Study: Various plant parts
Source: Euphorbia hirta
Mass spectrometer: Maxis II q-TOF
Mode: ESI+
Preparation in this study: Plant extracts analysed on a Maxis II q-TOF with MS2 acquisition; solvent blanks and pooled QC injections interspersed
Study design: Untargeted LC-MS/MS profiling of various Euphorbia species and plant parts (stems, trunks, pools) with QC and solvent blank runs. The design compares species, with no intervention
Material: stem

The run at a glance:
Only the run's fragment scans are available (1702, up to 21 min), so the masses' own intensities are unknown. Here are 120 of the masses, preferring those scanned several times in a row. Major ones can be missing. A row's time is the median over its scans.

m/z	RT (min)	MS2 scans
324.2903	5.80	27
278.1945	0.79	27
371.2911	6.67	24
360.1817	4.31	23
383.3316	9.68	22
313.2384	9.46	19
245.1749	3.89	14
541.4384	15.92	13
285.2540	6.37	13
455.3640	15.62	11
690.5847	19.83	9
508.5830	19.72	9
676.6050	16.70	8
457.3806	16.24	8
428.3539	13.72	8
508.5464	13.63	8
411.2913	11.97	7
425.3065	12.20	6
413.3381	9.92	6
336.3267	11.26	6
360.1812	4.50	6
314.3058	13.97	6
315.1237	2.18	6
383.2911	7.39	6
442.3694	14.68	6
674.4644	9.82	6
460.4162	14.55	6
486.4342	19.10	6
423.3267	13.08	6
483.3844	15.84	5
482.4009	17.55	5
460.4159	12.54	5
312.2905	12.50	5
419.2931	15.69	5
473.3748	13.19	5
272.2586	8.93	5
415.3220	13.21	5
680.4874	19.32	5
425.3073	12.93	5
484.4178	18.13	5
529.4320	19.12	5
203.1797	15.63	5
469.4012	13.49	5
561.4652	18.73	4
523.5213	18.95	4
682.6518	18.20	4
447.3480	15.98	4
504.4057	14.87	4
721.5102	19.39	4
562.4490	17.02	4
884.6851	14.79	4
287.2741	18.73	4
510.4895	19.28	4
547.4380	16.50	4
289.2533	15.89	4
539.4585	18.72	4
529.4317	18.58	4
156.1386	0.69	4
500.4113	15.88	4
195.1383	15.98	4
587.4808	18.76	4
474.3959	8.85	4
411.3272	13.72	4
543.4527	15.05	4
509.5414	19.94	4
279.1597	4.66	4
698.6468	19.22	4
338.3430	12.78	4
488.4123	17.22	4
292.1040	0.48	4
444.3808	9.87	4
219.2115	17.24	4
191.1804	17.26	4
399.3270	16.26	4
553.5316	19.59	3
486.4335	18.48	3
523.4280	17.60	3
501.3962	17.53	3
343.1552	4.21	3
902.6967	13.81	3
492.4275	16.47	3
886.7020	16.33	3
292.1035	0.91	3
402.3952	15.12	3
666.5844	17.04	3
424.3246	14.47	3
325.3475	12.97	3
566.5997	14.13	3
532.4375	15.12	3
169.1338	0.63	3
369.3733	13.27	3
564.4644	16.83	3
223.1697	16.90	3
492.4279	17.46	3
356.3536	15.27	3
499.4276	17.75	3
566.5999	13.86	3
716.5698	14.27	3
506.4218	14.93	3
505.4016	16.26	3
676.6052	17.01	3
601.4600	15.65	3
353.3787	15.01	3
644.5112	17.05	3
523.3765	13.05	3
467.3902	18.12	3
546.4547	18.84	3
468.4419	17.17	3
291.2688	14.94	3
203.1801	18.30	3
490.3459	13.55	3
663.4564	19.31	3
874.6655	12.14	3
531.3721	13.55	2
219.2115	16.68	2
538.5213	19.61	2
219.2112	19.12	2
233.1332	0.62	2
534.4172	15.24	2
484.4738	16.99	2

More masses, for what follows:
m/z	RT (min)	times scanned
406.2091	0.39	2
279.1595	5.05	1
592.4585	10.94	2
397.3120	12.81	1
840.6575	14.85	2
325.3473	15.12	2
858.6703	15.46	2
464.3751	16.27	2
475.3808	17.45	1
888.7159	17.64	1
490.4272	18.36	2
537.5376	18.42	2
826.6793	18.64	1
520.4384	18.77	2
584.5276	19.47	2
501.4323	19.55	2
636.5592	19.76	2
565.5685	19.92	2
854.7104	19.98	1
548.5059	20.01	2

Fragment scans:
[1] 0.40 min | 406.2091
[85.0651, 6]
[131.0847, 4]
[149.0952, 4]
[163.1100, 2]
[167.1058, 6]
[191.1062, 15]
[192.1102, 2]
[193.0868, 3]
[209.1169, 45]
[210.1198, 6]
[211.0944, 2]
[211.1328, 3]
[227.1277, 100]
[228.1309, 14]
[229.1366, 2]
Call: Putatively 12:4+3O fatty acyl hexoside (C18H28O9, [M+NH4]+): O=C(O)CC1CCC(=O)C1CC=CCCOC1OC(CO)C(O)C(O)C1O Isomers are not excluded.
Peak formulas, by exact mass: 227.1277 = C12H19O4+; 209.1169 = C12H17O3+; 191.1062 = C12H15O2+; 167.1058 = C10H15O2+; 163.1100 = C11H15O+; 149.0952 = C10H13O+; 131.0847 = C10H11+; 85.0651 = C5H9O+

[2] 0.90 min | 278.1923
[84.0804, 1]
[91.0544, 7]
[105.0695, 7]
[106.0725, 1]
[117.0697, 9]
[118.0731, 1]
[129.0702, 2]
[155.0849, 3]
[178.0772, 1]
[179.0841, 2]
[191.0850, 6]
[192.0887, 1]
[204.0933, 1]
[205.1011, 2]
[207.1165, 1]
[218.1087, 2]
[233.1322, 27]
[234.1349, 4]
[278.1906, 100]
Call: [M+H]+, C20H23N, C1Cc2ccccc2C(=CCCN(C)C)c2ccccc21, Amitriptyline [level 2].
Peak formulas, by exact mass: 278.1906 = C20H24N+ (precursor); 233.1322 = C18H17+ loss of C2H7N; 207.1165 = C16H15+ from *C=C1c2ccccc2CCc2ccccc21; 205.1011 = C16H13+ from *C=C1c2ccccc2CCc2ccccc21; 191.0850 = C15H11+ loss of C5H13N; 179.0841 = C14H11+ loss of C6H13N; 155.0849 = C12H11+; 129.0702 = C10H9+; 117.0697 = C9H9+; 105.0695 = C8H9+; 91.0544 = C7H7+ benzyl/tropylium; 84.0804 = C5H10N+

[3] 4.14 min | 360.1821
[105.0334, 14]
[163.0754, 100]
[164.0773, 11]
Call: [M+NH4]+ of C20H22O5; best candidate, uncertain: Di(propylene glycol) dibenzoate, CC(COCC(C)OC(=O)c1ccccc1)OC(=O)c1ccccc1. (p = 0.63).
Peak formulas, by exact mass: 163.0754 = C10H11O2+; 105.0334 = C7H5O+
Ranked candidates for C20H22O5 [M+NH4]+: Di(propylene glycol) dibenzoate, CC(COCC(C)OC(=O)c1ccccc1)OC(=O)c1ccccc1 63%; 2-(2-benzoyloxypropoxy)propyl benzoate, CC(COC(=O)c1ccccc1)OCC(C)OC(=O)c1ccccc1 14%; 2-(1-benzoyloxypropan-2-yloxy)propyl benzoate, CC(COC(=O)c1ccccc1)OC(C)COC(=O)c1ccccc1 6%; 3-(3-benzoyloxypropoxy)propyl benzoate, O=C(OCCCOCCCOC(=O)c1ccccc1)c1ccccc1 4%; none of these 13%

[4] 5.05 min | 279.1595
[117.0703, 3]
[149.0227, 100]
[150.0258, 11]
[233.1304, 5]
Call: Tentatively Dibutyl phthalate, CCCCOC(=O)c1ccccc1C(=O)OCCCC or a related isomer (C16H22O4, [M+H]+). (p = 0.54).
Peak formulas, by exact mass: 149.0227 = C8H5O3+

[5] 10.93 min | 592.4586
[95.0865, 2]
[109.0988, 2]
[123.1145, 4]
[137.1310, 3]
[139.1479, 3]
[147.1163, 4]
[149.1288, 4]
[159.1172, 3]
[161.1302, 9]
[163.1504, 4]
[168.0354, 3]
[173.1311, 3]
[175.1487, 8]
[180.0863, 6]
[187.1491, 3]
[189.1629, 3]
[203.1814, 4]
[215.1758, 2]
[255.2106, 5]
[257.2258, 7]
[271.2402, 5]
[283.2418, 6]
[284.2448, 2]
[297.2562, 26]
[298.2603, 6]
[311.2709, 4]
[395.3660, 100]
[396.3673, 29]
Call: Tentative: Stigmasterol glucoside (C35H58O6, [M+NH4]+), O(C1CCC2(C)C(=CCC3C2CCC2(C)C(C(C)C=CC(CC)C(C)C)CCC32)C1)C1OC(CO)C(O)C(O)C1O, or a close isomer.
Peak formulas, by exact mass: 395.3660 = C29H47+; 311.2709 = C23H35+; 297.2562 = C22H33+; 283.2418 = C21H31+; 257.2258 = C19H29+; 255.2106 = C19H27+; 189.1629 = C14H21+; 180.0863 = C6H14NO5+; 173.1311 = C13H17+; 159.1172 = C12H15+; 147.1163 = C11H15+; 137.1310 = C10H17+

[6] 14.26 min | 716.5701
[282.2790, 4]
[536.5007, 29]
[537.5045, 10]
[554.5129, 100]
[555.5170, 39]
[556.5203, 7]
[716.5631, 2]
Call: Lipid HexCer 34:0;O4 (C40H79NO10, [M+H-H2O]+); chains and positions are not fixed. (p = 0.97).
Peak formulas, by exact mass: 716.5631 = C40H78NO9+ (precursor); 554.5129 = C34H68NO4+; 536.5007 = C34H66NO3+; 282.2790 = C18H36NO+

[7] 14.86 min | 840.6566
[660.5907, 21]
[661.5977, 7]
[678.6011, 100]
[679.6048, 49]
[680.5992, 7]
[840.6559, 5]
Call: Probably HexCer 42:3;O4, C48H89NO10, as [M+H]+. (p = 0.81).
Peak formulas, by exact mass: 840.6559 = C48H90NO10+ (precursor); 680.5992 = C45H78NO3+; 678.6011 = C42H80NO5+; 661.5977 = C39H81O7+; 660.5907 = C42H78NO4+

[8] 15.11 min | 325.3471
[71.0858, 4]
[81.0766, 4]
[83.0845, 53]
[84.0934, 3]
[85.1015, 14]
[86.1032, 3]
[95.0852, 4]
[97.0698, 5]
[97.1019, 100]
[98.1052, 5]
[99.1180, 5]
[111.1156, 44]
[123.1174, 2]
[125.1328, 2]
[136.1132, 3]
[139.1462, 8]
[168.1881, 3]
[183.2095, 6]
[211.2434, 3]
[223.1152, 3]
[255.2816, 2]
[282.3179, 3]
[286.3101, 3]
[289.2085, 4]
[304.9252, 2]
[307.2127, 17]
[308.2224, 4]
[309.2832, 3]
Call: Tentatively the lipid FOH 22:1 (C22H44O, [M+H]+). (p = 0.56).
Peak formulas, by exact mass: 183.2095 = C13H27+; 111.1156 = C8H15+; 97.1019 = C7H13+; 85.1015 = C6H13+; 83.0845 = C6H11+

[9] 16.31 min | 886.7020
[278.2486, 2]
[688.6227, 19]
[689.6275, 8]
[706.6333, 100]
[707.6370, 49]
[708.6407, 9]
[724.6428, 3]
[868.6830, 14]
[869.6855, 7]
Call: Probably HexCer 44:2;O5, C50H95NO11, as [M+H]+. (p = 0.80).
Peak formulas, by exact mass: 868.6830 = C50H94NO10+ loss of H2O; 706.6333 = C44H84NO5+; 688.6227 = C44H82NO4+

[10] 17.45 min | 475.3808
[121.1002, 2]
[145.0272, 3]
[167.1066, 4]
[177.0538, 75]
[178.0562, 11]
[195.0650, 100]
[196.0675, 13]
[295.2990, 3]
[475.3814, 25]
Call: Tentatively icosyl (E)-3-(4-hydroxy-3-methoxyphenyl)prop-2-enoate, CCCCCCCCCCCCCCCCCCCCOC(=O)C=Cc1ccc(O)c(OC)c1 or a related isomer (C30H50O4, [M+H]+). (p = 0.65).
Peak formulas, by exact mass: 475.3814 = C30H51O4+ (precursor); 195.0650 = C10H11O4+; 177.0538 = C10H9O3+

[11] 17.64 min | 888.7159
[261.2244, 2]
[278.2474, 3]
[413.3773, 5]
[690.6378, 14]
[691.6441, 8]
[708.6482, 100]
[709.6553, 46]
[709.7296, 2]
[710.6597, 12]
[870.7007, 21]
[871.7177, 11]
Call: Probably HexCer 44:1;O5, C50H97NO11, as [M+H]+. (p = 0.80).
Peak formulas, by exact mass: 870.7007 = C50H96NO10+ loss of H2O; 708.6482 = C44H86NO5+; 690.6378 = C44H84NO4+; 413.3773 = C29H49O+

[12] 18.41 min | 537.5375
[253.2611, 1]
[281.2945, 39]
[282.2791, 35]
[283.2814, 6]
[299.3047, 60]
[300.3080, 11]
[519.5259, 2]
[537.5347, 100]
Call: Tentatively N-[2-(hexadecanoylamino)ethyl]hexadecanamide, CCCCCCCCCCCCCCCC(=O)NCCNC(=O)CCCCCCCCCCCCCCC or a related isomer (C34H68N2O2, [M+H]+). (p = 0.66).
Peak formulas, by exact mass: 537.5347 = C34H69N2O2+ (precursor); 299.3047 = C18H39N2O+; 282.2791 = C18H36NO+; 281.2945 = C18H37N2+

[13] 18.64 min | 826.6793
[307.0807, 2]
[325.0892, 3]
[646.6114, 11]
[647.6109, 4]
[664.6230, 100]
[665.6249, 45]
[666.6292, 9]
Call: Lipid HexCer 42:1;O4 (C48H93NO10, [M+H-H2O]+); chains and positions are not fixed. (p = 0.92).
Peak formulas, by exact mass: 664.6230 = C42H82NO4+; 647.6109 = C46H79O+; 646.6114 = C42H80NO3+

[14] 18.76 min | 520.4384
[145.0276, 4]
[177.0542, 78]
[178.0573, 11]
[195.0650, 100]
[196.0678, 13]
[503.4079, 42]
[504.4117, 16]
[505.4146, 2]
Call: Tentatively Docosyl trans-ferulate, CCCCCCCCCCCCCCCCCCCCCCOC(=O)C=Cc1ccc(O)c(OC)c1 or a related isomer (C32H54O4, [M+NH4]+). (p = 0.65).
Peak formulas, by exact mass: 503.4079 = C32H55O4+ loss of NH3; 195.0650 = C10H11O4+; 177.0542 = C10H9O3+; 145.0276 = C9H5O2+

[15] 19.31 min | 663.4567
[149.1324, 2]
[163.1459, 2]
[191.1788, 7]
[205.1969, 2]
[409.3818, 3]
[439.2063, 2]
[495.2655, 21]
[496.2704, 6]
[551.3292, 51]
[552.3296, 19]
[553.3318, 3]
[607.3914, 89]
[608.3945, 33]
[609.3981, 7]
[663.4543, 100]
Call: Formula C42H63O4P, ion [M+H]+. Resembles Tris(2,4-di-tert-butylphenyl)phosphate (CC(C)(C)c1ccc(OP(=O)(Oc2ccc(C(C)(C)C)cc2C(C)(C)C)Oc2ccc(C(C)(C)C)cc2C(C)(C)C)c(C(C)(C)C)c1) but not peak for peak; possibly an isomer.
Peak formulas, by exact mass: 663.4543 = C42H64O4P+ (precursor); 607.3914 = C38H56O4P+ loss of C4H8; 551.3292 = C34H48O4P+; 495.2655 = C30H40O4P+

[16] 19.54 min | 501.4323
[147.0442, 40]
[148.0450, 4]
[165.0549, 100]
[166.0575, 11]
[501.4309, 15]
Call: Likely tetracosyl 3-(4-hydroxyphenyl)prop-2-enoate, CCCCCCCCCCCCCCCCCCCCCCCCOC(=O)C=Cc1ccc(O)cc1 or a close isomer (C33H56O3, [M+H]+). (p = 0.71). Class: Cinnamic acids and derivatives.
Peak formulas, by exact mass: 501.4309 = C33H57O3+ (precursor); 165.0549 = C9H9O3+; 147.0442 = C9H7O2+

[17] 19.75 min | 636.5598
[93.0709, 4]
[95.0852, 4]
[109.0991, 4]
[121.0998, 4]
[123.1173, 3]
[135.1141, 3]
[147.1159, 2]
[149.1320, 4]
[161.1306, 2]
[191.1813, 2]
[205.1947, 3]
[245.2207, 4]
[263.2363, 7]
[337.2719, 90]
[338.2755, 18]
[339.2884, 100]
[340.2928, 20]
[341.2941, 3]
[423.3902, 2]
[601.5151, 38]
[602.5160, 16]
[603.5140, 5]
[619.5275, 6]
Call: Fragments are those of a diacylglycerol. Mass fits DG 18:1_18:2, C39H70O5, as [M+NH4]+.
Peak formulas, by exact mass: 619.5275 = C39H71O5+ loss of NH3; 601.5151 = C39H69O4+ loss of H2O + NH3; 339.2884 = C21H39O3+; 337.2719 = C21H37O3+; 263.2363 = C18H31O+; 95.0852 = C7H11+

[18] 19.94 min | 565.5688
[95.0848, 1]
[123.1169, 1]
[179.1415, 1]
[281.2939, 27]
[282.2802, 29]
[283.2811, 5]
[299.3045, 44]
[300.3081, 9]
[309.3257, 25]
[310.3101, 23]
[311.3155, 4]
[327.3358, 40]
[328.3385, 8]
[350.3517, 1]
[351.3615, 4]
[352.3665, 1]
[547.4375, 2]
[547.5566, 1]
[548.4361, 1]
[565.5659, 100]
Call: Likely N-[2-(hexadecanoylamino)ethyl]octadecanamide, CCCCCCCCCCCCCCCCCC(=O)NCCNC(=O)CCCCCCCCCCCCCCC or a close isomer (C36H72N2O2, [M+H]+). (p = 0.71).
Peak formulas, by exact mass: 565.5659 = C36H73N2O2+ (precursor); 351.3615 = C24H47O+; 327.3358 = C20H43N2O+; 310.3101 = C20H40NO+; 309.3257 = C20H41N2+; 299.3045 = C18H39N2O+; 282.2802 = C18H36NO+; 281.2939 = C18H37N2+

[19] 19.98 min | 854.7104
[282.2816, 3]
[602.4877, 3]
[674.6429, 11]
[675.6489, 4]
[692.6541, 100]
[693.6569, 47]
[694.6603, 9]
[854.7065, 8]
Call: Lipid HexCer 44:1;O4 (C50H97NO10, [M+H-H2O]+); chains and positions are not fixed. (p = 0.96).
Peak formulas, by exact mass: 854.7065 = C50H96NO9+ (precursor); 692.6541 = C44H86NO4+; 674.6429 = C44H84NO3+

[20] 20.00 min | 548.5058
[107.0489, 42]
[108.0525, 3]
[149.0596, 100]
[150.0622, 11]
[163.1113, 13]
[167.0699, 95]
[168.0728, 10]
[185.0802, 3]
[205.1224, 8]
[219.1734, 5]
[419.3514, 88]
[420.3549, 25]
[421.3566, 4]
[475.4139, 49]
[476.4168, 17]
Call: Likely Irganox 1076, CCCCCCCCCCCCCCCCCCOC(=O)CCc1cc(C(C)(C)C)c(O)c(C(C)(C)C)c1 or a close isomer (C35H62O3, [M+NH4]+). (p = 0.72). Class: Fatty Acyls.
Peak formulas, by exact mass: 475.4139 = C31H55O3+ loss of C4H11N; 419.3514 = C27H47O3+; 219.1734 = C15H23O+; 205.1224 = C13H17O2+; 167.0699 = C9H11O3+; 163.1113 = C11H15O+; 149.0596 = C9H9O2+; 107.0489 = C7H7O+

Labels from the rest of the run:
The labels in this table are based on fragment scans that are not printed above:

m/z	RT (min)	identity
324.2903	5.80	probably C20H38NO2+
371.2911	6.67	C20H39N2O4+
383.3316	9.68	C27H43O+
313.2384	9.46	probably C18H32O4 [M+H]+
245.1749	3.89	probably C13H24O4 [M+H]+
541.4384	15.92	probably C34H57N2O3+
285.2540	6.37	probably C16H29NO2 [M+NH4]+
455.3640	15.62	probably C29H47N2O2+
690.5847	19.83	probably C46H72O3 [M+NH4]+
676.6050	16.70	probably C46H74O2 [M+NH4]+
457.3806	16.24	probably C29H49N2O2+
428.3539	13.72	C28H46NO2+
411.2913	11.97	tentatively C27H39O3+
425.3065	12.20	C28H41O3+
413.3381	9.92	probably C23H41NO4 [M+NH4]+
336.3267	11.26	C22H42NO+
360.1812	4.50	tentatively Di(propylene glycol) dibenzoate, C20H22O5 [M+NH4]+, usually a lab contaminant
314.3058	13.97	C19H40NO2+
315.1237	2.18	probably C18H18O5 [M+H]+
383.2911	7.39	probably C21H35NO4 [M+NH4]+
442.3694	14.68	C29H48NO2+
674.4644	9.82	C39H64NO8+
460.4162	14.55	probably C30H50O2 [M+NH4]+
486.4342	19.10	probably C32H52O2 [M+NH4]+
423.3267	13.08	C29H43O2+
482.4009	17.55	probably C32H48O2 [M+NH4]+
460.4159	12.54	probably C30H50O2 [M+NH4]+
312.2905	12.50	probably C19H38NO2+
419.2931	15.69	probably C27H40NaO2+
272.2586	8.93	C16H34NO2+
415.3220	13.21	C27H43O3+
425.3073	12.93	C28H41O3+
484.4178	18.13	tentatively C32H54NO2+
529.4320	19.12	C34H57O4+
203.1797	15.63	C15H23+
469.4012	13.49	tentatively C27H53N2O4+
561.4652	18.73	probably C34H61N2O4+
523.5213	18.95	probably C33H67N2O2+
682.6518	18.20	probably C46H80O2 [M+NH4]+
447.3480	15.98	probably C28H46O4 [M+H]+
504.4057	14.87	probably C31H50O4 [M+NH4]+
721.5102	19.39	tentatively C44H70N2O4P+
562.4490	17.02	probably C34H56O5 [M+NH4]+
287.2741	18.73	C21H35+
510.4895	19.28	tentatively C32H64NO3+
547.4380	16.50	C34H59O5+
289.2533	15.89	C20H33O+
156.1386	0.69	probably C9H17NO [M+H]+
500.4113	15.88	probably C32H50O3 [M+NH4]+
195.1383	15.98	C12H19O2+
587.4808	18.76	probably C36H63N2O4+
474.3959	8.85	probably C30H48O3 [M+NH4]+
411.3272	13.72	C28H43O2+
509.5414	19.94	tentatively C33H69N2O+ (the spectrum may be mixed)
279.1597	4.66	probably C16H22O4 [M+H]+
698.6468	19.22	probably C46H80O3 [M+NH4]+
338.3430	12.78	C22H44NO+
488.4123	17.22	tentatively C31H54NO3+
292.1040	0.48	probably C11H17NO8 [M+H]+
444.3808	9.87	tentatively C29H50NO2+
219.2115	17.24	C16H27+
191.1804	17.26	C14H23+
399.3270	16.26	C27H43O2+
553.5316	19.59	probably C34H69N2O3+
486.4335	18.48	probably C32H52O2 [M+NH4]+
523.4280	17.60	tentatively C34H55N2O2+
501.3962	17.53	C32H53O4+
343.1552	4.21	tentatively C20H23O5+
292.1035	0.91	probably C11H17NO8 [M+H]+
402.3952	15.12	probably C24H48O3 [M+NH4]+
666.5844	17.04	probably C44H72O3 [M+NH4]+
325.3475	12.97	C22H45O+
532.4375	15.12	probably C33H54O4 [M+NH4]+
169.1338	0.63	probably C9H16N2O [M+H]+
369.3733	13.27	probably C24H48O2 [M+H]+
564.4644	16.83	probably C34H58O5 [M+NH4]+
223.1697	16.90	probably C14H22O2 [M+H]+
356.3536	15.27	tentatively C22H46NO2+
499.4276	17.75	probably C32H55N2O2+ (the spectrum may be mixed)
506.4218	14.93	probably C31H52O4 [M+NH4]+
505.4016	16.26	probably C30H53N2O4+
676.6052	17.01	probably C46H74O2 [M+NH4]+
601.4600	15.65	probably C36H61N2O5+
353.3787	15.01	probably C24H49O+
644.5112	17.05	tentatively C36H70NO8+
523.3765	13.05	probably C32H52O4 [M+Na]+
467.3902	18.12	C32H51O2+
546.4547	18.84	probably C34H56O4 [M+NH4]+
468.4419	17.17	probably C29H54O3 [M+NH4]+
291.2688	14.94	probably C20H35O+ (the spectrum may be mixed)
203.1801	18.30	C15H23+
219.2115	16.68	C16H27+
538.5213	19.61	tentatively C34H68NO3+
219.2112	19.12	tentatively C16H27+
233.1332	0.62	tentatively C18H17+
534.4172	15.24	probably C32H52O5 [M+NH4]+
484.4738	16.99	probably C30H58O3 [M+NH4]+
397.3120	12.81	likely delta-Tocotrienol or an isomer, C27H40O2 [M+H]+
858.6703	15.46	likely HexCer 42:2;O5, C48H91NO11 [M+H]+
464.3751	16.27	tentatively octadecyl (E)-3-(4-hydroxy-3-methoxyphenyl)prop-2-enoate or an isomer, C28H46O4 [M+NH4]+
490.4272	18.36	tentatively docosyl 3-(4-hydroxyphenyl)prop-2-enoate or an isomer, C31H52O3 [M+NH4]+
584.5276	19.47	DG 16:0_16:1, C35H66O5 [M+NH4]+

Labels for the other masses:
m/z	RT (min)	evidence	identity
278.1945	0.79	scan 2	putatively Amitriptyline, C20H23N [M+H]+
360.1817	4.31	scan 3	tentatively Di(propylene glycol) dibenzoate, C20H22O5 [M+NH4]+, usually a lab contaminant
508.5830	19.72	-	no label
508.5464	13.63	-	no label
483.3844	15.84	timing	probably [M+H]+ of the molecule that gives 500.4113 (C32H50O3)
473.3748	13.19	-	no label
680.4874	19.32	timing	probably [M+NH4]+ of the molecule that gives 663.4564 (tentatively Tris(2,4-di-tert-butylphenyl)phosphate or an isomer), usually a lab contaminant
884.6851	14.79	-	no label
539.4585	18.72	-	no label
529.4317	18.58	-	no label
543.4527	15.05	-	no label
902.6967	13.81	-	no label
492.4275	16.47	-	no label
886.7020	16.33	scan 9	likely HexCer 44:2;O5, C50H95NO11 [M+H]+
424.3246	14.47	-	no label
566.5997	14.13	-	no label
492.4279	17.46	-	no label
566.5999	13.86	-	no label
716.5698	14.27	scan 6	HexCer 34:0;O4, C40H79NO10 [M+H-H2O]+
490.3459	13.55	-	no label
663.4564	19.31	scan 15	tentatively Tris(2,4-di-tert-butylphenyl)phosphate or an isomer, C42H63O4P [M+H]+, usually a lab contaminant
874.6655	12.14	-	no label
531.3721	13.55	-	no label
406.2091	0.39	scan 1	putatively 12:4+3O fatty acyl hexoside or an isomer, C18H28O9 [M+NH4]+
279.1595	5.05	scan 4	tentatively Dibutyl phthalate or an isomer, C16H22O4 [M+H]+, usually a lab contaminant
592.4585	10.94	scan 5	tentatively Stigmasterol glucoside or an isomer, C35H58O6 [M+NH4]+
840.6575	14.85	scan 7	likely HexCer 42:3;O4, C48H89NO10 [M+H]+
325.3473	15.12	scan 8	tentatively FOH 22:1, C22H44O [M+H]+
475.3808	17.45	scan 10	tentatively icosyl (E)-3-(4-hydroxy-3-methoxyphenyl)prop-2-enoate or an isomer, C30H50O4 [M+H]+
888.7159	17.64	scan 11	likely HexCer 44:1;O5, C50H97NO11 [M+H]+
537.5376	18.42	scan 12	tentatively N-[2-(hexadecanoylamino)ethyl]hexadecanamide or an isomer, C34H68N2O2 [M+H]+, usually a lab contaminant
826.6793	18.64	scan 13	HexCer 42:1;O4, C48H93NO10 [M+H-H2O]+
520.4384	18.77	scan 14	tentatively Docosyl trans-ferulate or an isomer, C32H54O4 [M+NH4]+
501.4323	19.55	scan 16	likely tetracosyl 3-(4-hydroxyphenyl)prop-2-enoate or an isomer, C33H56O3 [M+H]+
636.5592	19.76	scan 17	DG 18:1_18:2, C39H70O5 [M+NH4]+
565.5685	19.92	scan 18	likely N-[2-(hexadecanoylamino)ethyl]octadecanamide or an isomer, C36H72N2O2 [M+H]+, usually a lab contaminant
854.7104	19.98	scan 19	HexCer 44:1;O4, C50H97NO10 [M+H-H2O]+
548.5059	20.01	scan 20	likely Irganox 1076 or an isomer, C35H62O3 [M+NH4]+, usually a lab contaminant

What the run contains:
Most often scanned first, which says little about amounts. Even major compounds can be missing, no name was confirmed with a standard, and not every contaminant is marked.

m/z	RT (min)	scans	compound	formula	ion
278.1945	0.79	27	putatively Amitriptyline	C20H23N	[M+H]+
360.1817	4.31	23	tentatively Di(propylene glycol) dibenzoate, usually a lab contaminant	C20H22O5	[M+NH4]+
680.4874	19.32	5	tentatively Tris(2,4-di-tert-butylphenyl)phosphate or an isomer, usually a lab contaminant	C42H63O4P	probably [M+NH4]+
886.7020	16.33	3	likely HexCer 44:2;O5	C50H95NO11	[M+H]+
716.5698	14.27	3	HexCer 34:0;O4	C40H79NO10	[M+H-H2O]+
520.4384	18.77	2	tentatively Docosyl trans-ferulate or an isomer	C32H54O4	[M+NH4]+
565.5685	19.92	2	likely N-[2-(hexadecanoylamino)ethyl]octadecanamide or an isomer, usually a lab contaminant	C36H72N2O2	[M+H]+
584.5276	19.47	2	DG 16:0_16:1	C35H66O5	[M+NH4]+
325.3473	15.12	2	tentatively FOH 22:1	C22H44O	[M+H]+
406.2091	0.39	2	putatively 12:4+3O fatty acyl hexoside or an isomer	C18H28O9	[M+NH4]+
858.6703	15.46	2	likely HexCer 42:2;O5	C48H91NO11	[M+H]+
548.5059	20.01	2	likely Irganox 1076 or an isomer, usually a lab contaminant	C35H62O3	[M+NH4]+
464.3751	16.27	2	tentatively octadecyl (E)-3-(4-hydroxy-3-methoxyphenyl)prop-2-enoate or an isomer	C28H46O4	[M+NH4]+
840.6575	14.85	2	likely HexCer 42:3;O4	C48H89NO10	[M+H]+
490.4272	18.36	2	tentatively docosyl 3-(4-hydroxyphenyl)prop-2-enoate or an isomer	C31H52O3	[M+NH4]+
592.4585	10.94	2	tentatively Stigmasterol glucoside or an isomer	C35H58O6	[M+NH4]+
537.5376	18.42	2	tentatively N-[2-(hexadecanoylamino)ethyl]hexadecanamide or an isomer, usually a lab contaminant	C34H68N2O2	[M+H]+
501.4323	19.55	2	likely tetracosyl 3-(4-hydroxyphenyl)prop-2-enoate or an isomer	C33H56O3	[M+H]+
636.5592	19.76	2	DG 18:1_18:2	C39H70O5	[M+NH4]+
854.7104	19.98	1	HexCer 44:1;O4	C50H97NO10	[M+H-H2O]+
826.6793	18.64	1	HexCer 42:1;O4	C48H93NO10	[M+H-H2O]+
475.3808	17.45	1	tentatively icosyl (E)-3-(4-hydroxy-3-methoxyphenyl)prop-2-enoate or an isomer	C30H50O4	[M+H]+
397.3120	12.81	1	likely delta-Tocotrienol or an isomer	C27H40O2	[M+H]+
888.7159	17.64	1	likely HexCer 44:1;O5	C50H97NO11	[M+H]+
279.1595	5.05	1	tentatively Dibutyl phthalate or an isomer, usually a lab contaminant	C16H22O4	[M+H]+